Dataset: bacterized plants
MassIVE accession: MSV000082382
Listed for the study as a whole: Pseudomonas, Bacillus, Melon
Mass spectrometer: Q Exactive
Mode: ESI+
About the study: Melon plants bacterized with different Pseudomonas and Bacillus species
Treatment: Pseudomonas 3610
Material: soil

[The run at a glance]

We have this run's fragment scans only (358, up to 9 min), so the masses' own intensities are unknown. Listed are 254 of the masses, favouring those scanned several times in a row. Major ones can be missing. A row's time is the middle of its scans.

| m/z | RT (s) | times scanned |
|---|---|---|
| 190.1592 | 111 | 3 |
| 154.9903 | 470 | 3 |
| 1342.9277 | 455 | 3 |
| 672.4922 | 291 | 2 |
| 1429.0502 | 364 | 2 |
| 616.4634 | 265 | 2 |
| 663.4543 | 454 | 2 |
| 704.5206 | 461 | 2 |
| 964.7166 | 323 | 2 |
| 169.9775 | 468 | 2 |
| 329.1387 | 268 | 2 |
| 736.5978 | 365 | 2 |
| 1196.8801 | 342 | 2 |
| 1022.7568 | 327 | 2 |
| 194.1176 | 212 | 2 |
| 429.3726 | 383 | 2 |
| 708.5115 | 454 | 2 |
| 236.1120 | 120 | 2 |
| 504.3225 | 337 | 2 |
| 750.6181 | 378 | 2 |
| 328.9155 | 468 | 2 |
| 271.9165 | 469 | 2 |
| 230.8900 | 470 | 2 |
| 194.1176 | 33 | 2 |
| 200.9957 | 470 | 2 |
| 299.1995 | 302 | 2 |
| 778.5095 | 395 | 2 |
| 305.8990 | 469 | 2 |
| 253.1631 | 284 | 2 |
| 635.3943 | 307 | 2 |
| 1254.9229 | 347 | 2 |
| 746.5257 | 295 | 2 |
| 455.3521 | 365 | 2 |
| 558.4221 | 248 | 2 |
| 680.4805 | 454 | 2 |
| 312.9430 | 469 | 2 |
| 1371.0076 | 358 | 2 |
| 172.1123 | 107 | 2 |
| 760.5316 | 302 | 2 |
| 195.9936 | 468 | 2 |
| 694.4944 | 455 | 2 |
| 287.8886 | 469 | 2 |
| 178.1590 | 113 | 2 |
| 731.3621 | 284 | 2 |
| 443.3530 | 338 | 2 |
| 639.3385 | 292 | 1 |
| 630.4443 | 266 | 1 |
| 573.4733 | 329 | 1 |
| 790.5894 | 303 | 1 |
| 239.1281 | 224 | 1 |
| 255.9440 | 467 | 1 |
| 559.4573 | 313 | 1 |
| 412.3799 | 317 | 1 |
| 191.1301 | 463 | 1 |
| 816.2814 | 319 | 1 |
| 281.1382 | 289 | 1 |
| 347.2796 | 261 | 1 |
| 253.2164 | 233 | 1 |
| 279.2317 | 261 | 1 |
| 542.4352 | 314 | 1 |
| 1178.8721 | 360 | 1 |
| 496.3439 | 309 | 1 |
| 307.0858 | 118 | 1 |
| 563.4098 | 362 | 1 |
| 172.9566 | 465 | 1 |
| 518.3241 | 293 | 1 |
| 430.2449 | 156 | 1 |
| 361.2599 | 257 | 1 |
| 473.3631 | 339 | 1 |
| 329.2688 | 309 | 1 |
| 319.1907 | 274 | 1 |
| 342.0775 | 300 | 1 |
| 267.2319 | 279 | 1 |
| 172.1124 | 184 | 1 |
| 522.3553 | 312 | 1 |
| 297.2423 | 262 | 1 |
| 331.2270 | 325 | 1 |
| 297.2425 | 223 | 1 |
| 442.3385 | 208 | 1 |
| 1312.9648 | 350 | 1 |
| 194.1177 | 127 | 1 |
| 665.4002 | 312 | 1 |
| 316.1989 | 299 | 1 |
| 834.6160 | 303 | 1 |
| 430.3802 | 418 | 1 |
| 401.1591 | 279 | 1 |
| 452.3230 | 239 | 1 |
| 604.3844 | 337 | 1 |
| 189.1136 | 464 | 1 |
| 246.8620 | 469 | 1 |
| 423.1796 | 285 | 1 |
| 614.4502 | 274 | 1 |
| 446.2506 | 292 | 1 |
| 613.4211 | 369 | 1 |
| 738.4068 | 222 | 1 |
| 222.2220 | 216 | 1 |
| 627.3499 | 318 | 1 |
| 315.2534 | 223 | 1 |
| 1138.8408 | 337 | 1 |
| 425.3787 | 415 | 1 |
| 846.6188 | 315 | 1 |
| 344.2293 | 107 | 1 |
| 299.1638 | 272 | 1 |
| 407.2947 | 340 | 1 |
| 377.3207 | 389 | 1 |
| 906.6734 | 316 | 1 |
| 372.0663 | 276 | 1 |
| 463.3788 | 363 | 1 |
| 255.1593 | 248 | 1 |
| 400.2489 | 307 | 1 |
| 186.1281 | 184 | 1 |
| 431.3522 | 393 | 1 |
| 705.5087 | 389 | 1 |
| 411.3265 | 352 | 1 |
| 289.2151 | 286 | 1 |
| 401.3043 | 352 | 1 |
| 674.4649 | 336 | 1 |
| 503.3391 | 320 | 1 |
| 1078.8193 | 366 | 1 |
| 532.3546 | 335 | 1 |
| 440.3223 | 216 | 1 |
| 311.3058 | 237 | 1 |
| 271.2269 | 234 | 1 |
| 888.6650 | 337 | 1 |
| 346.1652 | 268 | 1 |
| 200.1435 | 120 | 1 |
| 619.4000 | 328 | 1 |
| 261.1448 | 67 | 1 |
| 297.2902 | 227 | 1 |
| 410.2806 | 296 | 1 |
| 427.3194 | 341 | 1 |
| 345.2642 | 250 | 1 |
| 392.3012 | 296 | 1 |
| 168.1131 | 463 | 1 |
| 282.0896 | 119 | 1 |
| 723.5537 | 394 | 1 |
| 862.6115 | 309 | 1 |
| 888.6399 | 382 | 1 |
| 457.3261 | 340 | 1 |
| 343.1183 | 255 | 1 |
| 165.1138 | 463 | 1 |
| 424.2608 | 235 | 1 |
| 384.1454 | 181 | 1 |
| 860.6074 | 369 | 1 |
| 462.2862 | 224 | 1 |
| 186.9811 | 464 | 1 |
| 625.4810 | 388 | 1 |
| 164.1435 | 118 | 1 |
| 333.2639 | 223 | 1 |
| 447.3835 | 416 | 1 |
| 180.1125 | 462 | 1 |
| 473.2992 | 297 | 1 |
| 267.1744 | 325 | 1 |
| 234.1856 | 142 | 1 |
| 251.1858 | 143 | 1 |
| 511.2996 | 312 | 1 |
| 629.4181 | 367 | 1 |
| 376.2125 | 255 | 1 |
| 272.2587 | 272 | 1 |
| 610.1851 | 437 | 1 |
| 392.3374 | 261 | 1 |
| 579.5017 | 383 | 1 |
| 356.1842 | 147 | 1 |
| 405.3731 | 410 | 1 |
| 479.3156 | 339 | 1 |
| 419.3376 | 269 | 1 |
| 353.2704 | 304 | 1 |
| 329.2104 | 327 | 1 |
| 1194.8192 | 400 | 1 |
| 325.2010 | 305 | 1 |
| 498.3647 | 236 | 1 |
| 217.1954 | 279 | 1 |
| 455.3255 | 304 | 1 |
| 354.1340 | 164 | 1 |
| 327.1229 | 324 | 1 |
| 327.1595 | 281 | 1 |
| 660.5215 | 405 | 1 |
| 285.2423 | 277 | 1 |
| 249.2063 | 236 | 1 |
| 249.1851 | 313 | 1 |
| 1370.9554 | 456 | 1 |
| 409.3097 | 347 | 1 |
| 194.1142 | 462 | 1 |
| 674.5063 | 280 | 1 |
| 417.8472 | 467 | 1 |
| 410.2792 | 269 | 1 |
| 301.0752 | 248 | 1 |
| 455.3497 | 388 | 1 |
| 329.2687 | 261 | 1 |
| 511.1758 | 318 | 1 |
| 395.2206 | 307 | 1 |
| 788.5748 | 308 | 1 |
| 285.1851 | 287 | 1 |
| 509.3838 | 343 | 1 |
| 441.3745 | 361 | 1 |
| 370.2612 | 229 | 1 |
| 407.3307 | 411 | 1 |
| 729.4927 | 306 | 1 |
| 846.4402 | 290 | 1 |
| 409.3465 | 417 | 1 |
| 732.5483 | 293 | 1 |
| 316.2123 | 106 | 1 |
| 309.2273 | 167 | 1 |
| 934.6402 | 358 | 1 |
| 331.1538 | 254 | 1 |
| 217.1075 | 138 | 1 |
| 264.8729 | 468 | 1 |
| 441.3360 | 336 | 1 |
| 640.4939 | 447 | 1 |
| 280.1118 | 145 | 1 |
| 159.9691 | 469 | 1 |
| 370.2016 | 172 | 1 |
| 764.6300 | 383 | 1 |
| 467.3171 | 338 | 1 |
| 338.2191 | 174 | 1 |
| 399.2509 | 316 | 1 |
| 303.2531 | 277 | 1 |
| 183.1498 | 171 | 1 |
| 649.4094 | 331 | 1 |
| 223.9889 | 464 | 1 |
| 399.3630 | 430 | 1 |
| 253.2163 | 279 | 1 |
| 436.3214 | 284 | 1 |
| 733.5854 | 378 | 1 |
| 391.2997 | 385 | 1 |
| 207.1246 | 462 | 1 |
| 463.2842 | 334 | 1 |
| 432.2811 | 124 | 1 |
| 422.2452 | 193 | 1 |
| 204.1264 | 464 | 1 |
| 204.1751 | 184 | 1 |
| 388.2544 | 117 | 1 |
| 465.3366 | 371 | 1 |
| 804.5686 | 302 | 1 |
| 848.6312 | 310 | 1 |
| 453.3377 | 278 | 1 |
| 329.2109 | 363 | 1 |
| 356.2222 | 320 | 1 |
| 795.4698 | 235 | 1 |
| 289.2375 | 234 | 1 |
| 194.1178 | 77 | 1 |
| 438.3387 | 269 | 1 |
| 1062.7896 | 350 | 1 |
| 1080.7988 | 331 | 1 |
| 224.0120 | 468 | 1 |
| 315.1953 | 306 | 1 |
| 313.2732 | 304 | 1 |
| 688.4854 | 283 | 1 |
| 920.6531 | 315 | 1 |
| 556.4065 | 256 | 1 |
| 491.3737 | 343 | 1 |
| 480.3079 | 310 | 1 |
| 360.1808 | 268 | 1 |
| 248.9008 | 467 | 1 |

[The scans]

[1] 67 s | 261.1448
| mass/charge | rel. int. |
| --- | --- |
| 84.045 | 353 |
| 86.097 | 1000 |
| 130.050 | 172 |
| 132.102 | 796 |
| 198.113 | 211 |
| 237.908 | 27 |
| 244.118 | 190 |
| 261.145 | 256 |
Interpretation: C11H20N2O5, seen as [M+H]+. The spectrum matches gamma-Glutamylleucine, C(O)(CCC(N)C(=O)O)=NC(CC(C)C)C(=O)O (MSI level 2). Isomers are not excluded.
Peaks: 261.145 precursor; 244.118 C11H18NO5+; 198.113 C10H16NO3+; 132.102 C6H14NO2+; 130.050 C5H8NO3+; 86.097 C5H12N+; 84.045 C4H6NO+

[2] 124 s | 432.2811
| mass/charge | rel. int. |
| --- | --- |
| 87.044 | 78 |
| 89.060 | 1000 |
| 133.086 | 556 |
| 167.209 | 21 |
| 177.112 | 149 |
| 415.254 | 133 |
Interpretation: [M+NH4]+ of C18H38O10, probably Nonaethylene glycol, OCCOCCOCCOCCOCCOCCOCCOCCOCCO. Class: Organooxygen compounds.
Peaks: 415.254 C18H39O10+; 177.112 C8H17O4+; 133.086 C6H13O3+; 89.060 C4H9O2+; 87.044 C4H7O2+
Possible structures for C18H38O10 [M+NH4]+ (probability): Nonaethylene glycol, OCCOCCOCCOCCOCCOCCOCCOCCOCCO: 0.88; other: 0.12

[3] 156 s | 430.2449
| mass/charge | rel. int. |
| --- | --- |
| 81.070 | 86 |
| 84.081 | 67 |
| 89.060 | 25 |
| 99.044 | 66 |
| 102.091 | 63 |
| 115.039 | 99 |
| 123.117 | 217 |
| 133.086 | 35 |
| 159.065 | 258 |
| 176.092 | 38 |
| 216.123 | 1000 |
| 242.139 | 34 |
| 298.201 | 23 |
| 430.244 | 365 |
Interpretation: [M+H]+ of C21H35NO8, probably COC(=O)CCC(=O)OCCN1C(C)(C)CC(OC(=O)CCC(=O)OC)CC1(C)C.
Peaks: 430.244 precursor; 216.123 C10H18NO4+; 159.065 C7H11O4+; 123.117 C9H15+; 115.039 C5H7O3+; 102.091 C5H12NO+; 99.044 C5H7O2+; 84.081 C5H10N+ tetrahydropyridinium (piperidine type); 81.070 C6H9+
Possible structures for C21H35NO8 [M+H]+ (probability): COC(=O)CCC(=O)OCCN1C(C)(C)CC(OC(=O)CCC(=O)OC)CC1(C)C: 0.78; other: 0.22

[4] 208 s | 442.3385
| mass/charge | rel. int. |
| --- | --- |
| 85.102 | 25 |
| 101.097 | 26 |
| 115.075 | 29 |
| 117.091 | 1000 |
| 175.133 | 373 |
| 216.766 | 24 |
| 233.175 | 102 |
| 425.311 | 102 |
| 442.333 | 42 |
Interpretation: [M+NH4]+ of C21H44O8, probably PPG (7), CC(O)COC(C)COC(C)COC(C)COC(C)COC(C)COC(C)CO. Class: Organooxygen compounds.
Peaks: 442.333 precursor; 425.311 C21H45O8+; 233.175 C12H25O4+; 175.133 C9H19O3+; 117.091 C6H13O2+
Possible structures for C21H44O8 [M+NH4]+ (probability): PPG (7), CC(O)COC(C)COC(C)COC(C)COC(C)COC(C)COC(C)CO: 0.76; CC(O)COCC(C)OCC(C)OCC(C)OCC(C)OCC(C)OCC(C)O: 0.04; other: 0.20

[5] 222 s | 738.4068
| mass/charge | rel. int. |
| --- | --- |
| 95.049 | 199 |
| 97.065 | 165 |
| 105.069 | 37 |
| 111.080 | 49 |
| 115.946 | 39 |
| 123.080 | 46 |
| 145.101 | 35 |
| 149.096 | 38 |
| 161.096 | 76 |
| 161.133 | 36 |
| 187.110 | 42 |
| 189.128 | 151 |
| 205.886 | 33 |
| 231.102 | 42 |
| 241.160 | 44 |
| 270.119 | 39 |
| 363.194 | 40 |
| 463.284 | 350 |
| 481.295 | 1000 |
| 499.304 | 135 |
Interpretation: [M+NH4]+ of C38H56O13. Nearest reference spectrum Cucurbitacin B 2-O-beta-D-glucoside, CC(=O)OC(C)(C)C=CC(=O)C(C)(O)C1C(O)CC2(C)C3CC=C4C(CC(OC5OC(CO)C(O)C(O)C5O)C(=O)C4(C)C)C3(C)C(=O)CC12C; the fit is partial, so an isomer is as likely.
Peaks: 499.304 C30H43O6+; 481.295 C30H41O5+; 231.102 C14H15O3+; 189.128 C13H17O+; 161.096 C11H13O+; 111.080 C7H11O+; 97.065 C6H9O+; 95.049 C6H7O+

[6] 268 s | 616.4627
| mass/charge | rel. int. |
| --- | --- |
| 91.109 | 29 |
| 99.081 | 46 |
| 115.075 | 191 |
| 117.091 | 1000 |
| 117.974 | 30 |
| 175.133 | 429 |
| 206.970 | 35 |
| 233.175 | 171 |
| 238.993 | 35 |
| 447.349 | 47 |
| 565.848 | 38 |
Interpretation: [M+NH4]+ of C30H62O11: PPG (10), CC(O)COC(C)COC(C)COC(C)COC(C)COC(C)COC(C)COC(C)COC(C)COC(C)CO, or an isomer much like it. Class: Organooxygen compounds.
Peaks: 233.175 C12H25O4+; 175.133 C9H19O3+; 117.091 C6H13O2+; 115.075 C6H11O2+; 99.081 C6H11O+
Possible structures for C30H62O11 [M+NH4]+ (probability): PPG (10), CC(O)COC(C)COC(C)COC(C)COC(C)COC(C)COC(C)COC(C)COC(C)COC(C)CO: 0.47; CC(O)COC(C)COC(C)COC(C)COC(C)COCC(C)OCC(C)OCC(C)OCC(C)OCC(C)O: 0.10; other: 0.43

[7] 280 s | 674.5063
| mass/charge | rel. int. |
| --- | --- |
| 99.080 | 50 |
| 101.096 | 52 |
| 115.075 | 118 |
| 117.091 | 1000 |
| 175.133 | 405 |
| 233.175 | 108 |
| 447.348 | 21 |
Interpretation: [M+NH4]+ of C33H68O12, probably PPG (11), CC(O)COC(C)COC(C)COC(C)COC(C)COC(C)COC(C)COC(C)COC(C)COC(C)COC(C)CO. Class: Organooxygen compounds.
Peaks: 233.175 C12H25O4+; 175.133 C9H19O3+; 117.091 C6H13O2+; 115.075 C6H11O2+; 101.096 C6H13O+; 99.080 C6H11O+
Possible structures for C33H68O12 [M+NH4]+ (probability): PPG (11), CC(O)COC(C)COC(C)COC(C)COC(C)COC(C)COC(C)COC(C)COC(C)COC(C)COC(C)CO: 0.71; other: 0.29

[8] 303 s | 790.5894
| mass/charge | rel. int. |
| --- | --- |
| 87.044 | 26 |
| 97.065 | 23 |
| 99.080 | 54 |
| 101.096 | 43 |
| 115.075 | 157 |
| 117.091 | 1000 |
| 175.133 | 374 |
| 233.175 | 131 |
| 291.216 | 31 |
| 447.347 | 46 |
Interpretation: [M+NH4]+ of C39H80O14, probably CC(O)COC(C)COC(C)COC(C)COC(C)COC(C)COC(C)COC(C)COC(C)COC(C)COC(C)COC(C)COC(C)CO.
Peaks: 233.175 C12H25O4+; 175.133 C9H19O3+; 117.091 C6H13O2+; 115.075 C6H11O2+; 101.096 C6H13O+; 99.080 C6H11O+
Possible structures for C39H80O14 [M+NH4]+ (probability): CC(O)COC(C)COC(C)COC(C)COC(C)COC(C)COC(C)COC(C)COC(C)COC(C)COC(C)COC(C)COC(C)CO: 0.76; other: 0.24

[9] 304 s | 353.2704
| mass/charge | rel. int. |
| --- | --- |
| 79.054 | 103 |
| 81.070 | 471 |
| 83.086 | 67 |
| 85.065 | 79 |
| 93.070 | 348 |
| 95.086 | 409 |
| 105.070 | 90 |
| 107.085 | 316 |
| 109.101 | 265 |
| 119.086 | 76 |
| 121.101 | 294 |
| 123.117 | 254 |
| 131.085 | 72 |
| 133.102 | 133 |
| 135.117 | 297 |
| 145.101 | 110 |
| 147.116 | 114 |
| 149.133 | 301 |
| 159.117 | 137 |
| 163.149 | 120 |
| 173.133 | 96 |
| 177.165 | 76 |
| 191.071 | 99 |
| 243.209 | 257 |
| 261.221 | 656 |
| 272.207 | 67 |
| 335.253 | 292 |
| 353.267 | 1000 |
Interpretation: [M+H]+ of MG 18:3, C21H36O4; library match, given at the level the spectrum supports. (monoacylglycerol).
Peaks: 353.267 precursor; 261.221 C18H29O+; 177.165 C13H21+; 173.133 C13H17+; 163.149 C12H19+; 159.117 C12H15+; 149.133 C11H17+; 147.116 C11H15+; 145.101 C11H13+; 135.117 C10H15+; 133.102 C10H13+; 131.085 C10H11+; 123.117 C9H15+; 121.101 C9H13+; 119.086 C9H11+; 109.101 C8H13+; 107.085 C8H11+; 105.070 C8H9+; 95.086 C7H11+; 93.070 C7H9+; 83.086 C6H11+; 81.070 C6H9+; 79.054 C6H7+

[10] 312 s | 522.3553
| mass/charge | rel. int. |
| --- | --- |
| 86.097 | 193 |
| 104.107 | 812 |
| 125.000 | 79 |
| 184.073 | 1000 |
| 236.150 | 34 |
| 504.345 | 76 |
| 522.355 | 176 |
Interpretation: Fragments are those of a lysophosphatidylcholine. Mass fits LPC 18:1, C26H52NO7P, as [M+H]+.
Peaks: 522.355 precursor; 504.345 C26H51NO6P+; 184.073 C5H15NO4P+; 125.000 C2H6O4P+; 104.107 C5H14NO+; 86.097 C5H12N+

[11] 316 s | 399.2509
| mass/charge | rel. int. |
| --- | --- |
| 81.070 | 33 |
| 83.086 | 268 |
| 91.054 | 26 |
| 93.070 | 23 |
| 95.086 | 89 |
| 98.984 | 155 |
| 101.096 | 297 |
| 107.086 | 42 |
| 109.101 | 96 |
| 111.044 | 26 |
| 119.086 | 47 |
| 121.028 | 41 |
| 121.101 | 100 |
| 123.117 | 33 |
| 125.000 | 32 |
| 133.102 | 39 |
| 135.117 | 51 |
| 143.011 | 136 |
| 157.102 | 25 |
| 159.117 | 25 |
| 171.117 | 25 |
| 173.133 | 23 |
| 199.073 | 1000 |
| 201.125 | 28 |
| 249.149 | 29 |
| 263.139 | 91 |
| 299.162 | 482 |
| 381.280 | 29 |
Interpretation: Formula C18H39O7P, ion [M+H]+. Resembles Tri(butoxyethyl)phosphate (CCCCOCCOP(=O)(OCCOCCCC)OCCOCCCC) but not peak for peak; possibly an isomer.
Peaks: 299.162 C12H28O6P+; 199.073 C6H16O5P+; 143.011 C2H8O5P+; 125.000 C2H6O4P+; 101.096 C6H13O+; 98.984 H4O4P+; 83.086 C6H11+

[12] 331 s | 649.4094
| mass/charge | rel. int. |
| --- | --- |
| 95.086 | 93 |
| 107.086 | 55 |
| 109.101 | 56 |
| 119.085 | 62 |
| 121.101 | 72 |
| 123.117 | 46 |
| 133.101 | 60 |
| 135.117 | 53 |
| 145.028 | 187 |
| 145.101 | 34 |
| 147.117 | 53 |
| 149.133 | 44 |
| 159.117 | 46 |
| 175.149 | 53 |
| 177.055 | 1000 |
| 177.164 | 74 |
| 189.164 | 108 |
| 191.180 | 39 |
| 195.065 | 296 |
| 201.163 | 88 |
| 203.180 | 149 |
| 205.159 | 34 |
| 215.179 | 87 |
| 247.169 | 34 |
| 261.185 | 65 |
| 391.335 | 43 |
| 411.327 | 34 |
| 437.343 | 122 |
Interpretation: Tentatively Eucalyptolic acid, COc1cc(C=CC(=O)OC2C(O)CC3(C)C(CCC4(C)C3CC=C3C5CC(C)(C)CCC5(C(=O)O)CCC34C)C2(C)C)ccc1O or a related isomer (C40H56O7, [M+H]+).
Peaks: 437.343 C30H45O2+; 391.335 C29H43+; 261.185 C17H25O2+; 215.179 C16H23+; 203.180 C15H23+; 201.163 C15H21+; 195.065 C10H11O4+; 189.164 C14H21+; 177.164 C13H21+; 177.055 C10H9O3+; 175.149 C13H19+; 159.117 C12H15+; 149.133 C11H17+; 147.117 C11H15+; 145.028 C9H5O2+; 135.117 C10H15+; 133.101 C10H13+; 123.117 C9H15+; 121.101 C9H13+; 119.085 C9H11+; 109.101 C8H13+; 107.086 C8H11+; 95.086 C7H11+

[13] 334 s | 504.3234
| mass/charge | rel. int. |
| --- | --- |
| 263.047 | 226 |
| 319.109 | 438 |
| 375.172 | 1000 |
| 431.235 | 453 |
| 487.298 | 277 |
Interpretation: Tentatively CC(C)(C)c1cc2c(c(C(C)(C)C)c1)OP(=O)(O)Oc1c(cc(C(C)(C)C)cc1C(C)(C)C)C2 (C29H43O4P, [M+NH4]+).
Peaks: 487.298 C29H44O4P+; 431.235 C25H36O4P+; 375.172 C21H28O4P+; 319.109 C17H20O4P+; 263.047 C13H12O4P+
Possible structures for C29H43O4P [M+NH4]+ (probability): CC(C)(C)c1cc2c(c(C(C)(C)C)c1)OP(=O)(O)Oc1c(cc(C(C)(C)C)cc1C(C)(C)C)C2: 0.63; other: 0.37

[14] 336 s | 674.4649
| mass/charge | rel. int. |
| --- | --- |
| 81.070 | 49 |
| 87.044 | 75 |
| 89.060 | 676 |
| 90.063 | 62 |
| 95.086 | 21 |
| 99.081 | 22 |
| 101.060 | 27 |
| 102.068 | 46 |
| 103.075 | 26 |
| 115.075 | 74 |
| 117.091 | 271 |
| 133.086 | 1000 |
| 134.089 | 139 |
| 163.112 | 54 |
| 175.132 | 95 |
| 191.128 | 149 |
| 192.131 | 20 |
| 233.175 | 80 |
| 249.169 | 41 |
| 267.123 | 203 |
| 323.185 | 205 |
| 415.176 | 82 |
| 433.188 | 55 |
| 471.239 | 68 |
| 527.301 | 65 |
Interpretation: [M+NH4]+ of C39H60O8, probably CC(C)(C)c1cc(CCC(=O)OCC(CO)(CO)COC(=O)CCc2cc(C(C)(C)C)c(O)c(C(C)(C)C)c2)cc(C(C)(C)C)c1O. Class: Benzene and substituted derivatives. A better scan would help confirm this.
Peaks: 433.188 C23H29O8+; 323.185 C18H27O5+; 267.123 C14H19O5+; 249.169 C12H25O5+; 233.175 C12H25O4+; 191.128 C9H19O4+; 175.132 C9H19O3+; 163.112 C11H15O+; 117.091 C6H13O2+; 115.075 C6H11O2+; 87.044 C4H7O2+; 81.070 C6H9+
Possible structures for C39H60O8 [M+NH4]+ (probability): CC(C)(C)c1cc(CCC(=O)OCC(CO)(CO)COC(=O)CCc2cc(C(C)(C)C)c(O)c(C(C)(C)C)c2)cc(C(C)(C)C)c1O: 0.71; other: 0.29

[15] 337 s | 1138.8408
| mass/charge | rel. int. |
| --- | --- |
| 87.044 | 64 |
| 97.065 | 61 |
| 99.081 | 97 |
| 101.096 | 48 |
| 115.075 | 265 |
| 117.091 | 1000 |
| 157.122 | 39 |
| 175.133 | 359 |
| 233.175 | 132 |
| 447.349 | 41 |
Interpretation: Tentatively CC(O)COC(C)COC(C)COC(C)COC(C)COC(C)COC(C)COC(C)COC(C)COC(C)COC(C)COC(C)COC(C)COC(C)COC(C)COC(C)COC(C)COC(C)COC(C)CO (C57H116O20, [M+NH4]+).
Peaks: 233.175 C12H25O4+; 175.133 C9H19O3+; 117.091 C6H13O2+; 115.075 C6H11O2+; 101.096 C6H13O+; 99.081 C6H11O+; 97.065 C6H9O+; 87.044 C4H7O2+
Possible structures for C57H116O20 [M+NH4]+ (probability): CC(O)COC(C)COC(C)COC(C)COC(C)COC(C)COC(C)COC(C)COC(C)COC(C)COC(C)COC(C)COC(C)COC(C)COC(C)COC(C)COC(C)COC(C)COC(C)CO: 0.62; other: 0.38

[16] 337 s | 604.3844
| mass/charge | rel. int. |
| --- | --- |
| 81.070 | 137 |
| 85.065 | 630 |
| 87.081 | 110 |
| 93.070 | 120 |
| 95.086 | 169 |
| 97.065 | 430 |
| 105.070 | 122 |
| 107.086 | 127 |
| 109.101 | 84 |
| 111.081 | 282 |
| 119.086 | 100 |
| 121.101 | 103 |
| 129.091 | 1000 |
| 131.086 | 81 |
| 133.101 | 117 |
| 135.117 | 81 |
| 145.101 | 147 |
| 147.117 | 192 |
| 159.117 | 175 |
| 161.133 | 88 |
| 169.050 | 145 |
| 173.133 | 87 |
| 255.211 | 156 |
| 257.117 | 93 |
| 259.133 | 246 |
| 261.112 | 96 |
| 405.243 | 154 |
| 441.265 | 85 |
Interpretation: Tentatively Tetronomycin, C=C1OC(=O)C(C(=O)C(C)C2C(C)CCCC2C=C(CO)C2OC(C=CCC3CCC(C(C)OC)O3)CCC2C)=C1O (C34H50O8, [M+NH4]+).
Peaks: 441.265 C27H37O5+; 261.112 C15H17O4+; 259.133 C16H19O3+; 257.117 C16H17O3+; 255.211 C19H27+; 173.133 C13H17+; 169.050 C8H9O4+; 161.133 C12H17+; 159.117 C12H15+; 147.117 C11H15+; 145.101 C11H13+; 135.117 C10H15+; 133.101 C10H13+; 131.086 C10H11+; 129.091 C7H13O2+; 121.101 C9H13+; 119.086 C9H11+; 111.081 C7H11O+; 109.101 C8H13+; 107.086 C8H11+; 105.070 C8H9+; 97.065 C6H9O+; 95.086 C7H11+; 93.070 C7H9+; 87.081 C5H11O+; 85.065 C5H9O+; 81.070 C6H9+
Possible structures for C34H50O8 [M+NH4]+ (probability): Tetronomycin, C=C1OC(=O)C(C(=O)C(C)C2C(C)CCCC2C=C(CO)C2OC(C=CCC3CCC(C(C)OC)O3)CCC2C)=C1O: 0.65; other: 0.35

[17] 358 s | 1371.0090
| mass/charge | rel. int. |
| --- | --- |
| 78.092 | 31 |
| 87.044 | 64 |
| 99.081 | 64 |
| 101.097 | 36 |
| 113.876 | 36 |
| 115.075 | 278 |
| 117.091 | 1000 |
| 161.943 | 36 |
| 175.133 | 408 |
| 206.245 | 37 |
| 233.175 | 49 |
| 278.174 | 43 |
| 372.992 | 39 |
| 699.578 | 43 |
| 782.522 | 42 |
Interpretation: Tentatively CC(O)COC(C)COC(C)COC(C)COC(C)COC(C)COC(C)COC(C)COC(C)COC(C)COC(C)COC(C)COC(C)COC(C)COC(C)COC(C)COC(C)COC(C)COC(C)COC(C)COC(C)COC(C)COC(C)CO (C69H140O24, [M+NH4]+).
Peaks: 278.174 C16H24NO3+; 233.175 C12H25O4+; 175.133 C9H19O3+; 117.091 C6H13O2+; 115.075 C6H11O2+; 99.081 C6H11O+; 87.044 C4H7O2+
Possible structures for C69H140O24 [M+NH4]+ (probability): CC(O)COC(C)COC(C)COC(C)COC(C)COC(C)COC(C)COC(C)COC(C)COC(C)COC(C)COC(C)COC(C)COC(C)COC(C)COC(C)COC(C)COC(C)COC(C)COC(C)COC(C)COC(C)COC(C)CO: 0.70; other: 0.30

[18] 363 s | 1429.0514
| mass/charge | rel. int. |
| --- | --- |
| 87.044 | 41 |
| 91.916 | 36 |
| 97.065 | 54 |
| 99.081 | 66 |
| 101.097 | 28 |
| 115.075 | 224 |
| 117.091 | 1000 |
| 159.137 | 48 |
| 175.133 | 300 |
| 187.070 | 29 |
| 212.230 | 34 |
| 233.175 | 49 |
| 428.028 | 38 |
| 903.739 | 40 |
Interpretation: Tentatively CC(O)COC(C)COC(C)COC(C)COC(C)COC(C)COC(C)COC(C)COC(C)COC(C)COC(C)COC(C)COC(C)COC(C)COC(C)COC(C)COC(C)COC(C)COC(C)COC(C)COC(C)COC(C)COC(C)COC(C)CO (C72H146O25, [M+NH4]+).
Peaks: 233.175 C12H25O4+; 175.133 C9H19O3+; 117.091 C6H13O2+; 115.075 C6H11O2+; 99.081 C6H11O+; 97.065 C6H9O+; 87.044 C4H7O2+
Possible structures for C72H146O25 [M+NH4]+ (probability): CC(O)COC(C)COC(C)COC(C)COC(C)COC(C)COC(C)COC(C)COC(C)COC(C)COC(C)COC(C)COC(C)COC(C)COC(C)COC(C)COC(C)COC(C)COC(C)COC(C)COC(C)COC(C)COC(C)COC(C)CO: 0.63; other: 0.37

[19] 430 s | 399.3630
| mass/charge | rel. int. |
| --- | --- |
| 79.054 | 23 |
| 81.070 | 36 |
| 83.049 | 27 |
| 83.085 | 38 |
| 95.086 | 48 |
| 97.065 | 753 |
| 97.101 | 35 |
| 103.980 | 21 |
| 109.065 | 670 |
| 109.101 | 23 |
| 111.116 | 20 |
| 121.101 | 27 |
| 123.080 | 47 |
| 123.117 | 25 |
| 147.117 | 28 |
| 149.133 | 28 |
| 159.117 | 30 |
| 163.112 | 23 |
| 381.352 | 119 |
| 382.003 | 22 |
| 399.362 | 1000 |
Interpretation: Tentatively campest-4-en-3-one, CC(C)C(C)CCC(C)C1CCC2C3CCC4=CC(=O)CCC4(C)C3CCC12C (C28H46O, [M+H]+).
Peaks: 399.362 precursor; 381.352 C28H45+; 123.080 C8H11O+; 109.065 C7H9O+; 97.101 C7H13+; 97.065 C6H9O+; 95.086 C7H11+; 83.085 C6H11+; 81.070 C6H9+
Possible structures for C28H46O [M+H]+ (probability): campest-4-en-3-one, CC(C)C(C)CCC(C)C1CCC2C3CCC4=CC(=O)CCC4(C)C3CCC12C: 0.69; CCC(C)CCCC(C)C1CCC2C3CCC4=CC(=O)CCC4(C)C3CCC12C: 0.03; other: 0.28

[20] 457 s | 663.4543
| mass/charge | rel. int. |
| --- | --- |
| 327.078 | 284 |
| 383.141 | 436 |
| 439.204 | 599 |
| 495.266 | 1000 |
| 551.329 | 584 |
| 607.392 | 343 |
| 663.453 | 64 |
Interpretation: [M+H]+, C42H63O4P, CC(C)(C)c1ccc(OP(=O)(Oc2ccc(C(C)(C)C)cc2C(C)(C)C)Oc2ccc(C(C)(C)C)cc2C(C)(C)C)c(C(C)(C)C)c1, Tris(2,4-di-tert-butylphenyl)phosphate [level 2].
Peaks: 663.453 precursor; 607.392 C38H56O4P+; 551.329 C34H48O4P+; 495.266 C30H40O4P+; 439.204 C26H32O4P+; 383.141 C22H24O4P+

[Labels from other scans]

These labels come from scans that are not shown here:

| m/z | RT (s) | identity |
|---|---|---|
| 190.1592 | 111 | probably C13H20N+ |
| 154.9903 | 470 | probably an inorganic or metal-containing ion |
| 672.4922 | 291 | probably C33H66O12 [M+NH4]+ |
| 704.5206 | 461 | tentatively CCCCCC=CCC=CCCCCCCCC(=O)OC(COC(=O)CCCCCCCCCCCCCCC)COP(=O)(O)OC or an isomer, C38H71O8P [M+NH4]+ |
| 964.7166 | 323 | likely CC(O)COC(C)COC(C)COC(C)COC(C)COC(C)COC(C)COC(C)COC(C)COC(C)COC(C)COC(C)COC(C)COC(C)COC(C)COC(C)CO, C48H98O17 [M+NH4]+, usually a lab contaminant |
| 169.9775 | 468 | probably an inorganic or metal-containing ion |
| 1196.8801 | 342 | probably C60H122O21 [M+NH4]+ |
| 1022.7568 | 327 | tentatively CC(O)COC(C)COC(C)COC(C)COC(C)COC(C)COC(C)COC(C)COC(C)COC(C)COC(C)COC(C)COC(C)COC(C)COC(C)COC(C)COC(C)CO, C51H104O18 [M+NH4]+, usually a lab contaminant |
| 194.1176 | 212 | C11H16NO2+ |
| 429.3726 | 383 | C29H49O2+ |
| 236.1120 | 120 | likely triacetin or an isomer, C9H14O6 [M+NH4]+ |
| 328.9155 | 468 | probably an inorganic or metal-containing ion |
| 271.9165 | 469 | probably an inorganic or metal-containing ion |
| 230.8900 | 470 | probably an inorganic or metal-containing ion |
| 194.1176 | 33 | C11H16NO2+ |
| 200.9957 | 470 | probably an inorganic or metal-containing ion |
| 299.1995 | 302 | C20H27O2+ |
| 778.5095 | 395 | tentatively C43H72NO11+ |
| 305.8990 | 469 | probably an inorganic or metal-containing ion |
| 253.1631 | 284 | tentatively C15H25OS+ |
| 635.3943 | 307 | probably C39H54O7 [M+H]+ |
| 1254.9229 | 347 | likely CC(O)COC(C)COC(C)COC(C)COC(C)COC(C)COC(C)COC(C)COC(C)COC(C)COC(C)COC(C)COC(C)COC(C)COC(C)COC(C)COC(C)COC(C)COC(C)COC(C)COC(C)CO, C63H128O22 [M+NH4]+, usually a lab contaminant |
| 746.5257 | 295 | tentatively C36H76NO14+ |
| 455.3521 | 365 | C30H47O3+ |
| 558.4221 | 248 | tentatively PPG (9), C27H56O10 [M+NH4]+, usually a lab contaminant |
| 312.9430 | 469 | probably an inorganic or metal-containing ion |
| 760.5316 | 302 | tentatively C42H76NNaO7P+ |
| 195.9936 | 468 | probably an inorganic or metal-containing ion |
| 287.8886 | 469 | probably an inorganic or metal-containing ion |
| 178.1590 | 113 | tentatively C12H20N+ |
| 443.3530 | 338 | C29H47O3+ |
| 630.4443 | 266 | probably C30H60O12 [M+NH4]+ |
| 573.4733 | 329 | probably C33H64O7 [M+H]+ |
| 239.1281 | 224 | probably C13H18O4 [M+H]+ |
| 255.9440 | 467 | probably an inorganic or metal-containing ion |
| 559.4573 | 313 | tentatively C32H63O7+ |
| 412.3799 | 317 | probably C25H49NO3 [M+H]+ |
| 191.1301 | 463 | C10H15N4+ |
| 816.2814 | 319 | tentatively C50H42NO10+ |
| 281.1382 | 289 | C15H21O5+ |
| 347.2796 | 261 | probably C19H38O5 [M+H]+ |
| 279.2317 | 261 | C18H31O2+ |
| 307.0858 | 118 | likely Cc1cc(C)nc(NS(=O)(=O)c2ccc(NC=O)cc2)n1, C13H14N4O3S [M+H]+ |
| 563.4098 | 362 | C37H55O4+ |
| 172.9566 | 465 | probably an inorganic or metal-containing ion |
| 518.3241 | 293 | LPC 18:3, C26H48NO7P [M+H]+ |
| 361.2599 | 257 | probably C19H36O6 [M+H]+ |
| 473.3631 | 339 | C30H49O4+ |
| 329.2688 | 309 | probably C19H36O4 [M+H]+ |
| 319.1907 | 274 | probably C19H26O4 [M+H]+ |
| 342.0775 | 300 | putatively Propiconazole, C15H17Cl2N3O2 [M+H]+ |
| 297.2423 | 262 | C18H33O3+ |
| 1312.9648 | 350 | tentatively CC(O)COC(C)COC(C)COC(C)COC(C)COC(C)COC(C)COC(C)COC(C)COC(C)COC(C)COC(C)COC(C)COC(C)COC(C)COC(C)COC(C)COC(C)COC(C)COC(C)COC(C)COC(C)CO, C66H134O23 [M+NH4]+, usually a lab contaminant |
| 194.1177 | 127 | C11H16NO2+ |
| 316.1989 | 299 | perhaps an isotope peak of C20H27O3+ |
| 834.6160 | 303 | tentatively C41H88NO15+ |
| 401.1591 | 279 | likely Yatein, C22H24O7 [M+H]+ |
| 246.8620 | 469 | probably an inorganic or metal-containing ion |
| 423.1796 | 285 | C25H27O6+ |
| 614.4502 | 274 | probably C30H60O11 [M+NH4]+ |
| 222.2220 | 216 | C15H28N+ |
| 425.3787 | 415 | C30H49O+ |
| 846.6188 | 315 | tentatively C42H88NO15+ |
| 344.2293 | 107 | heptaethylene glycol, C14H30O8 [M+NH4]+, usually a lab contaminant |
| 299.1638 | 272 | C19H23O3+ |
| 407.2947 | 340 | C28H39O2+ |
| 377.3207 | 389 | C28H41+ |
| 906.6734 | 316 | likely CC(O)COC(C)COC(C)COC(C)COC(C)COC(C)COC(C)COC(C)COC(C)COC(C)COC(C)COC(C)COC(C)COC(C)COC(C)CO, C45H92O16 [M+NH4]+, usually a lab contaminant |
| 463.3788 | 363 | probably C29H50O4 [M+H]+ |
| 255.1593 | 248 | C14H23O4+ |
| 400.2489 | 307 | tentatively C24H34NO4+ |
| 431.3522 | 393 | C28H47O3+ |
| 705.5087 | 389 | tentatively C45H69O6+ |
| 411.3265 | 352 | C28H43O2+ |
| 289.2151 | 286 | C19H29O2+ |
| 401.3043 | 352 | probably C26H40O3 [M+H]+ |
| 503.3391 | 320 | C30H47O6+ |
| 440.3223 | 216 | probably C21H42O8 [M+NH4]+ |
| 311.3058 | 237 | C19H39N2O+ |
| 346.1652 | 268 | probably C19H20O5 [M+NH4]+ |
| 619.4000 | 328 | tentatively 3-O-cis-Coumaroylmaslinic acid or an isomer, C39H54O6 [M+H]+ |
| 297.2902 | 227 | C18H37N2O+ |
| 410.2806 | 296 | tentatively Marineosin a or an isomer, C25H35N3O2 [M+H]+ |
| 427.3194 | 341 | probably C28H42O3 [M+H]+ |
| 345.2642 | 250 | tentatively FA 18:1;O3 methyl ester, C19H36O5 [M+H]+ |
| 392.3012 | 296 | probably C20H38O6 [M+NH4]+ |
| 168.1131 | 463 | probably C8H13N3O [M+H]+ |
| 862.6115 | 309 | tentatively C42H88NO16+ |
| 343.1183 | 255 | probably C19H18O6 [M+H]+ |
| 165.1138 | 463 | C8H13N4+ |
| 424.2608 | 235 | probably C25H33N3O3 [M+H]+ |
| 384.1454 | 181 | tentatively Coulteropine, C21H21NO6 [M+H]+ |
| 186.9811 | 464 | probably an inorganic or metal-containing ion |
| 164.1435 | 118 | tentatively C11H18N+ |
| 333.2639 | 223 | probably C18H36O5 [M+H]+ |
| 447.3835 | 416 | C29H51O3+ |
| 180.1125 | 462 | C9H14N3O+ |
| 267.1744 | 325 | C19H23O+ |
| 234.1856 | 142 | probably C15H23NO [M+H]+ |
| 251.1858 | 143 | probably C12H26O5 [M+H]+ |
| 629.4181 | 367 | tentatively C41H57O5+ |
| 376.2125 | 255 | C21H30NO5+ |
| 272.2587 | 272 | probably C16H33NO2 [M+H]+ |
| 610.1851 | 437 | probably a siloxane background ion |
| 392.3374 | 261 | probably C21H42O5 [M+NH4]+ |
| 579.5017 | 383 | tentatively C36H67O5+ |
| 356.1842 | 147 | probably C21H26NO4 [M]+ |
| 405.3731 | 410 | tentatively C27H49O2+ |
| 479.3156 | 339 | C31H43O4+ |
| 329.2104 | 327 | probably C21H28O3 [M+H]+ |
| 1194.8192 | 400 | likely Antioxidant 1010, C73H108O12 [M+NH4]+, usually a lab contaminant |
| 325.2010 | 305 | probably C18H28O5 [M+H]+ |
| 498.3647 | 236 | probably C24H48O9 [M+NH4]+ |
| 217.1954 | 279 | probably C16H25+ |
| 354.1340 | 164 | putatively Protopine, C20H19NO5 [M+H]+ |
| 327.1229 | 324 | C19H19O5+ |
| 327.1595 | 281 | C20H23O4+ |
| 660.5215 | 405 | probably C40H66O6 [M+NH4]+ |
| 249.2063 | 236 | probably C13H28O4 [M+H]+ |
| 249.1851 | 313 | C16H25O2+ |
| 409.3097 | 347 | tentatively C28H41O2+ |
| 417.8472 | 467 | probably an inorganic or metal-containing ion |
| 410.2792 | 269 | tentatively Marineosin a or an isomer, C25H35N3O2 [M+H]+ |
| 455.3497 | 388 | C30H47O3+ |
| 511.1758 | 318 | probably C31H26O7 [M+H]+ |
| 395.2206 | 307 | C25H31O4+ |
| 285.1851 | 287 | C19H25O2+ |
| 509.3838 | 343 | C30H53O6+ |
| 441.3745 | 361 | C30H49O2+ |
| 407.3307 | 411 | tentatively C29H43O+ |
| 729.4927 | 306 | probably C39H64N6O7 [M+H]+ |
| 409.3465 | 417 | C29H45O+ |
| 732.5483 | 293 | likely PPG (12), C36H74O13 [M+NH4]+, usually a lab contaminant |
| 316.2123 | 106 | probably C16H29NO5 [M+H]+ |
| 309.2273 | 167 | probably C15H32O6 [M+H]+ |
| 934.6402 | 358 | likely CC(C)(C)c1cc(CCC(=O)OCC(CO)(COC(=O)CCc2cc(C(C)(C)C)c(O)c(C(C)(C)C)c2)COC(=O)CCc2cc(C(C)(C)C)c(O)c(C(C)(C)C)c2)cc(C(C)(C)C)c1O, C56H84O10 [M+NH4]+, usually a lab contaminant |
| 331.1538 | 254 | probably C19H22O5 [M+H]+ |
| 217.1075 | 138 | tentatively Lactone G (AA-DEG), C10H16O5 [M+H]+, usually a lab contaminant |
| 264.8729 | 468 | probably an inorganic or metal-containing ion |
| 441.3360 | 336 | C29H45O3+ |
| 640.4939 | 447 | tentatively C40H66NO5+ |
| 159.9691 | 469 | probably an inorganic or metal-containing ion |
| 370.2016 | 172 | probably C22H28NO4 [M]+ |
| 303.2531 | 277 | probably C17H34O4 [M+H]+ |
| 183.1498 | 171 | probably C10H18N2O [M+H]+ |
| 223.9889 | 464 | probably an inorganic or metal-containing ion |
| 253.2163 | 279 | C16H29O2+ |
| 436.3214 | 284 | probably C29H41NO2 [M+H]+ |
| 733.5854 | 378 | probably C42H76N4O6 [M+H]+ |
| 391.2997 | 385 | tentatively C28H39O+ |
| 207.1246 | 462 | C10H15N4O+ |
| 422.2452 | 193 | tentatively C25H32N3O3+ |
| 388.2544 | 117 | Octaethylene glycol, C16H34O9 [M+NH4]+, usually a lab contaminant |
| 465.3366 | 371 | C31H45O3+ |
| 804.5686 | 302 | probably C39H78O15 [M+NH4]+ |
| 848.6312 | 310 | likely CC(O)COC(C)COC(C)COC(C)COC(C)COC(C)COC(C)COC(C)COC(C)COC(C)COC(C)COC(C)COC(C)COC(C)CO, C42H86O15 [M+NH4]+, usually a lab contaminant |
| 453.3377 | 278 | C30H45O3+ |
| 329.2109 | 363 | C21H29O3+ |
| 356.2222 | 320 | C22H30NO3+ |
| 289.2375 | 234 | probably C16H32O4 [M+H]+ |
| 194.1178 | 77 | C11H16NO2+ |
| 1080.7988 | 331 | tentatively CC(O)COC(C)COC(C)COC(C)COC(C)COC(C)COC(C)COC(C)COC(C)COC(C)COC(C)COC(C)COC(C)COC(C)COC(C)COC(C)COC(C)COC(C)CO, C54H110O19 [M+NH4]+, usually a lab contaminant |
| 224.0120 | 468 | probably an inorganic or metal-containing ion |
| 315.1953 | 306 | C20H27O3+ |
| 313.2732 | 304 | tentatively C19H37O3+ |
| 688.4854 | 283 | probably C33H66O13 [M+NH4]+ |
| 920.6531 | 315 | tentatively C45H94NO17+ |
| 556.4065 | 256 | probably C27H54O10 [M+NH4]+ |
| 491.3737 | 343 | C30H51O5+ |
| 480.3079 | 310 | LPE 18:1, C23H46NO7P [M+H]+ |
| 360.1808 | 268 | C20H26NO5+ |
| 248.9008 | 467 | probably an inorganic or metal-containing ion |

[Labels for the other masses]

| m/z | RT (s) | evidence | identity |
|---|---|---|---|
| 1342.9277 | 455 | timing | probably [2M+NH4]+ of the molecule that gives 663.4543 (putatively Tris(2,4-di-tert-butylphenyl)phosphate), usually a lab contaminant |
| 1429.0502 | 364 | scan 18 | tentatively CC(O)COC(C)COC(C)COC(C)COC(C)COC(C)COC(C)COC(C)COC(C)COC(C)COC(C)COC(C)COC(C)COC(C)COC(C)COC(C)COC(C)COC(C)COC(C)COC(C)COC(C)COC(C)COC(C)COC(C)CO, C72H146O25 [M+NH4]+, usually a lab contaminant |
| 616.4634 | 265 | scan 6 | PPG (10) or an isomer, C30H62O11 [M+NH4]+, usually a lab contaminant |
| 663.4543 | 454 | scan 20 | putatively Tris(2,4-di-tert-butylphenyl)phosphate, C42H63O4P [M+H]+, usually a lab contaminant |
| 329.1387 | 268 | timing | probably [M+H]+ of the molecule that gives 346.1652 (C19H20O5) |
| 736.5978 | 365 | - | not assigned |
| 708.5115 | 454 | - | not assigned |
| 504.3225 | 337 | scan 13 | tentatively CC(C)(C)c1cc2c(c(C(C)(C)C)c1)OP(=O)(O)Oc1c(cc(C(C)(C)C)cc1C(C)(C)C)C2, C29H43O4P [M+NH4]+, usually a lab contaminant |
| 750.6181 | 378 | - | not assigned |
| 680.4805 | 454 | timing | probably [M+NH4]+ of the molecule that gives 663.4543 (putatively Tris(2,4-di-tert-butylphenyl)phosphate), usually a lab contaminant |
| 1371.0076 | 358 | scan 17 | tentatively CC(O)COC(C)COC(C)COC(C)COC(C)COC(C)COC(C)COC(C)COC(C)COC(C)COC(C)COC(C)COC(C)COC(C)COC(C)COC(C)COC(C)COC(C)COC(C)COC(C)COC(C)COC(C)COC(C)CO, C69H140O24 [M+NH4]+, usually a lab contaminant |
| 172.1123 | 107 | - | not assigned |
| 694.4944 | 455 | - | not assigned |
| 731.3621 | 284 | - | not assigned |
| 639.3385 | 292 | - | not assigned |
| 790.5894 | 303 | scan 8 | likely CC(O)COC(C)COC(C)COC(C)COC(C)COC(C)COC(C)COC(C)COC(C)COC(C)COC(C)COC(C)COC(C)CO, C39H80O14 [M+NH4]+, usually a lab contaminant |
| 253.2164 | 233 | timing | probably [M+H-2H2O]+ of the molecule that gives 289.2375 (C16H32O4) |
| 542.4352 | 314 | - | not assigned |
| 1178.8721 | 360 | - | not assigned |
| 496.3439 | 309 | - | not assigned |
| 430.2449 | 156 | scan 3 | likely COC(=O)CCC(=O)OCCN1C(C)(C)CC(OC(=O)CCC(=O)OC)CC1(C)C, C21H35NO8 [M+H]+, usually a lab contaminant |
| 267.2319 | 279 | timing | probably [M+H-2H2O]+ of the molecule that gives 303.2531 (C17H34O4) |
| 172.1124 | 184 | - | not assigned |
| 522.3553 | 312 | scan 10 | LPC 18:1, C26H52NO7P [M+H]+ |
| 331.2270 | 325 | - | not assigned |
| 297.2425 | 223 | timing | probably [M+H-2H2O]+ of the molecule that gives 333.2639 (C18H36O5) |
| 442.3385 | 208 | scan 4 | likely PPG (7), C21H44O8 [M+NH4]+, usually a lab contaminant |
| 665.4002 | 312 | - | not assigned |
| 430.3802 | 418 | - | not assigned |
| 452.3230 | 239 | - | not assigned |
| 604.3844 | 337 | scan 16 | tentatively Tetronomycin, C34H50O8 [M+NH4]+ |
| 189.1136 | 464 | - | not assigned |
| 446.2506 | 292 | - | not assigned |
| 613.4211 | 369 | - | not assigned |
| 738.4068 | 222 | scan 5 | tentatively Cucurbitacin B 2-O-beta-D-glucoside or an isomer, C38H56O13 [M+NH4]+ |
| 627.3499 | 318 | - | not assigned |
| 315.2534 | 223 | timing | probably [M+H-H2O]+ of the molecule that gives 333.2639 (C18H36O5) |
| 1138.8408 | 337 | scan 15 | tentatively CC(O)COC(C)COC(C)COC(C)COC(C)COC(C)COC(C)COC(C)COC(C)COC(C)COC(C)COC(C)COC(C)COC(C)COC(C)COC(C)COC(C)COC(C)COC(C)CO, C57H116O20 [M+NH4]+, usually a lab contaminant |
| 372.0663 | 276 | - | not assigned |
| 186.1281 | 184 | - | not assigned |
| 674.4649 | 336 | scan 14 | likely CC(C)(C)c1cc(CCC(=O)OCC(CO)(CO)COC(=O)CCc2cc(C(C)(C)C)c(O)c(C(C)(C)C)c2)cc(C(C)(C)C)c1O, C39H60O8 [M+NH4]+, usually a lab contaminant |
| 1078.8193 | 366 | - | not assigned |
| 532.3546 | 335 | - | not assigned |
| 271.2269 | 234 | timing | probably [M+H-H2O]+ of the molecule that gives 289.2375 (C16H32O4) |
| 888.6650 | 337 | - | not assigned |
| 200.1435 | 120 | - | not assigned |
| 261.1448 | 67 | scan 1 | putatively gamma-Glutamylleucine or an isomer, C11H20N2O5 [M+H]+ |
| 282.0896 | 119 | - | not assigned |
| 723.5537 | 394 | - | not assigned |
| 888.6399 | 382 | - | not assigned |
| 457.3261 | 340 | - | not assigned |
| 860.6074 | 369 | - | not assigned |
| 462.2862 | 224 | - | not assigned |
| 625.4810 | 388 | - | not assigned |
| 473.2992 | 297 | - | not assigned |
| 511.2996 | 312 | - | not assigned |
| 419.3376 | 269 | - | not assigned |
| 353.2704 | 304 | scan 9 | putatively MG 18:3, C21H36O4 [M+H]+ |
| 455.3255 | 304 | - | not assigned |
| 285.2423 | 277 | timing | probably [M+H-H2O]+ of the molecule that gives 303.2531 (C17H34O4) |
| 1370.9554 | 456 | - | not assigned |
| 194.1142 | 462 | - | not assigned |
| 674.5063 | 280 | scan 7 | likely PPG (11), C33H68O12 [M+NH4]+, usually a lab contaminant |
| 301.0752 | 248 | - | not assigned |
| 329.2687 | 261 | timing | probably [M+H-H2O]+ of the molecule that gives 347.2796 (C19H38O5) |
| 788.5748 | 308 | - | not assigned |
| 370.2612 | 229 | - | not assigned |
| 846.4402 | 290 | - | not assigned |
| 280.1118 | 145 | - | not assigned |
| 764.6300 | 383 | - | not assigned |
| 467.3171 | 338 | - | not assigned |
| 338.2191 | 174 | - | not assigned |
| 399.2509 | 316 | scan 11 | tentatively Tri(butoxyethyl)phosphate or an isomer, C18H39O7P [M+H]+, usually a lab contaminant |
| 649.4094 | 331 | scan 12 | tentatively Eucalyptolic acid or an isomer, C40H56O7 [M+H]+ |
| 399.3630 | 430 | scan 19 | tentatively campest-4-en-3-one, C28H46O [M+H]+ |
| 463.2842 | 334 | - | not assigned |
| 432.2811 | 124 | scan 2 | likely Nonaethylene glycol, C18H38O10 [M+NH4]+, usually a lab contaminant |
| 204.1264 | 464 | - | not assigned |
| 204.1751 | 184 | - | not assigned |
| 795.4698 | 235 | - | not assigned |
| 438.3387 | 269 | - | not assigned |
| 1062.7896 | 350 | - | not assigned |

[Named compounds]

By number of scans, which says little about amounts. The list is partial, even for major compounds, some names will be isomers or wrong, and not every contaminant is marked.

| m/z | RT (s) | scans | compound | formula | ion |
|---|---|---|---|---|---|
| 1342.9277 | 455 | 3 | putatively Tris(2,4-di-tert-butylphenyl)phosphate, usually a lab contaminant | C42H63O4P | probably [2M+NH4]+ |
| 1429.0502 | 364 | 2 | tentatively CC(O)COC(C)COC(C)COC(C)COC(C)COC(C)COC(C)COC(C)COC(C)COC(C)COC(C)COC(C)COC(C)COC(C)COC(C)COC(C)COC(C)COC(C)COC(C)COC(C)COC(C)COC(C)COC(C)COC(C)CO, usually a lab contaminant | C72H146O25 | [M+NH4]+ |
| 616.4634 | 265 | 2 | PPG (10) or an isomer, usually a lab contaminant | C30H62O11 | [M+NH4]+ |
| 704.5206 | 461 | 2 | tentatively CCCCCC=CCC=CCCCCCCCC(=O)OC(COC(=O)CCCCCCCCCCCCCCC)COP(=O)(O)OC or an isomer | C38H71O8P | [M+NH4]+ |
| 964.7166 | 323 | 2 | likely CC(O)COC(C)COC(C)COC(C)COC(C)COC(C)COC(C)COC(C)COC(C)COC(C)COC(C)COC(C)COC(C)COC(C)COC(C)COC(C)CO, usually a lab contaminant | C48H98O17 | [M+NH4]+ |
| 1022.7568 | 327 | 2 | tentatively CC(O)COC(C)COC(C)COC(C)COC(C)COC(C)COC(C)COC(C)COC(C)COC(C)COC(C)COC(C)COC(C)COC(C)COC(C)COC(C)COC(C)CO, usually a lab contaminant | C51H104O18 | [M+NH4]+ |
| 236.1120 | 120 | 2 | likely triacetin or an isomer | C9H14O6 | [M+NH4]+ |
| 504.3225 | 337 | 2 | tentatively CC(C)(C)c1cc2c(c(C(C)(C)C)c1)OP(=O)(O)Oc1c(cc(C(C)(C)C)cc1C(C)(C)C)C2, usually a lab contaminant | C29H43O4P | [M+NH4]+ |
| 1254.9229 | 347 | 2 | likely CC(O)COC(C)COC(C)COC(C)COC(C)COC(C)COC(C)COC(C)COC(C)COC(C)COC(C)COC(C)COC(C)COC(C)COC(C)COC(C)COC(C)COC(C)COC(C)COC(C)COC(C)CO, usually a lab contaminant | C63H128O22 | [M+NH4]+ |
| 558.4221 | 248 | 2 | tentatively PPG (9), usually a lab contaminant | C27H56O10 | [M+NH4]+ |
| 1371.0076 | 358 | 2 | tentatively CC(O)COC(C)COC(C)COC(C)COC(C)COC(C)COC(C)COC(C)COC(C)COC(C)COC(C)COC(C)COC(C)COC(C)COC(C)COC(C)COC(C)COC(C)COC(C)COC(C)COC(C)COC(C)COC(C)CO, usually a lab contaminant | C69H140O24 | [M+NH4]+ |
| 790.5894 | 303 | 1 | likely CC(O)COC(C)COC(C)COC(C)COC(C)COC(C)COC(C)COC(C)COC(C)COC(C)COC(C)COC(C)COC(C)CO, usually a lab contaminant | C39H80O14 | [M+NH4]+ |
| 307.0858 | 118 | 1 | likely Cc1cc(C)nc(NS(=O)(=O)c2ccc(NC=O)cc2)n1 | C13H14N4O3S | [M+H]+ |
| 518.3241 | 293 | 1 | LPC 18:3 | C26H48NO7P | [M+H]+ |
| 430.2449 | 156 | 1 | likely COC(=O)CCC(=O)OCCN1C(C)(C)CC(OC(=O)CCC(=O)OC)CC1(C)C, usually a lab contaminant | C21H35NO8 | [M+H]+ |
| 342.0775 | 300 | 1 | putatively Propiconazole | C15H17Cl2N3O2 | [M+H]+ |
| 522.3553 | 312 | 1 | LPC 18:1 | C26H52NO7P | [M+H]+ |
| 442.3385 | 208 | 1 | likely PPG (7), usually a lab contaminant | C21H44O8 | [M+NH4]+ |
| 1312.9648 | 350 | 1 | tentatively CC(O)COC(C)COC(C)COC(C)COC(C)COC(C)COC(C)COC(C)COC(C)COC(C)COC(C)COC(C)COC(C)COC(C)COC(C)COC(C)COC(C)COC(C)COC(C)COC(C)COC(C)COC(C)CO, usually a lab contaminant | C66H134O23 | [M+NH4]+ |
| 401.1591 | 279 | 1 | likely Yatein | C22H24O7 | [M+H]+ |
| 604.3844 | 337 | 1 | tentatively Tetronomycin | C34H50O8 | [M+NH4]+ |
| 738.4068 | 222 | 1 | tentatively Cucurbitacin B 2-O-beta-D-glucoside or an isomer | C38H56O13 | [M+NH4]+ |
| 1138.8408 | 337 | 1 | tentatively CC(O)COC(C)COC(C)COC(C)COC(C)COC(C)COC(C)COC(C)COC(C)COC(C)COC(C)COC(C)COC(C)COC(C)COC(C)COC(C)COC(C)COC(C)COC(C)CO, usually a lab contaminant | C57H116O20 | [M+NH4]+ |
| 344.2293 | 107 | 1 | heptaethylene glycol, usually a lab contaminant | C14H30O8 | [M+NH4]+ |
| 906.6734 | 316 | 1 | likely CC(O)COC(C)COC(C)COC(C)COC(C)COC(C)COC(C)COC(C)COC(C)COC(C)COC(C)COC(C)COC(C)COC(C)COC(C)CO, usually a lab contaminant | C45H92O16 | [M+NH4]+ |
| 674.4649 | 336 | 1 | likely CC(C)(C)c1cc(CCC(=O)OCC(CO)(CO)COC(=O)CCc2cc(C(C)(C)C)c(O)c(C(C)(C)C)c2)cc(C(C)(C)C)c1O, usually a lab contaminant | C39H60O8 | [M+NH4]+ |
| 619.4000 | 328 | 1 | tentatively 3-O-cis-Coumaroylmaslinic acid or an isomer | C39H54O6 | [M+H]+ |
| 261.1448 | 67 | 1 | putatively gamma-Glutamylleucine or an isomer | C11H20N2O5 | [M+H]+ |
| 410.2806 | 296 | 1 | tentatively Marineosin a or an isomer | C25H35N3O2 | [M+H]+ |
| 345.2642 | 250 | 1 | tentatively FA 18:1;O3 methyl ester | C19H36O5 | [M+H]+ |
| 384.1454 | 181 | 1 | tentatively Coulteropine | C21H21NO6 | [M+H]+ |
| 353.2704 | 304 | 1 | putatively MG 18:3 | C21H36O4 | [M+H]+ |
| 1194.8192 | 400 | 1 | likely Antioxidant 1010, usually a lab contaminant | C73H108O12 | [M+NH4]+ |
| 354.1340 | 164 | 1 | putatively Protopine | C20H19NO5 | [M+H]+ |
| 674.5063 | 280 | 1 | likely PPG (11), usually a lab contaminant | C33H68O12 | [M+NH4]+ |
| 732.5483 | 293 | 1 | likely PPG (12), usually a lab contaminant | C36H74O13 | [M+NH4]+ |
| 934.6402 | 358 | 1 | likely CC(C)(C)c1cc(CCC(=O)OCC(CO)(COC(=O)CCc2cc(C(C)(C)C)c(O)c(C(C)(C)C)c2)COC(=O)CCc2cc(C(C)(C)C)c(O)c(C(C)(C)C)c2)cc(C(C)(C)C)c1O, usually a lab contaminant | C56H84O10 | [M+NH4]+ |
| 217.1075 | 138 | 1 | tentatively Lactone G (AA-DEG), usually a lab contaminant | C10H16O5 | [M+H]+ |
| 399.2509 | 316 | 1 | tentatively Tri(butoxyethyl)phosphate or an isomer, usually a lab contaminant | C18H39O7P | [M+H]+ |
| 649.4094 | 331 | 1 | tentatively Eucalyptolic acid or an isomer | C40H56O7 | [M+H]+ |
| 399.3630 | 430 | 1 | tentatively campest-4-en-3-one | C28H46O | [M+H]+ |
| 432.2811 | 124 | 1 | likely Nonaethylene glycol, usually a lab contaminant | C18H38O10 | [M+NH4]+ |
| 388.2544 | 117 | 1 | Octaethylene glycol, usually a lab contaminant | C16H34O9 | [M+NH4]+ |
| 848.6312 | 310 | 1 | likely CC(O)COC(C)COC(C)COC(C)COC(C)COC(C)COC(C)COC(C)COC(C)COC(C)COC(C)COC(C)COC(C)COC(C)CO, usually a lab contaminant | C42H86O15 | [M+NH4]+ |
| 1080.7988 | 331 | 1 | tentatively CC(O)COC(C)COC(C)COC(C)COC(C)COC(C)COC(C)COC(C)COC(C)COC(C)COC(C)COC(C)COC(C)COC(C)COC(C)COC(C)COC(C)COC(C)CO, usually a lab contaminant | C54H110O19 | [M+NH4]+ |
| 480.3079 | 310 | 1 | LPE 18:1 | C23H46NO7P | [M+H]+ |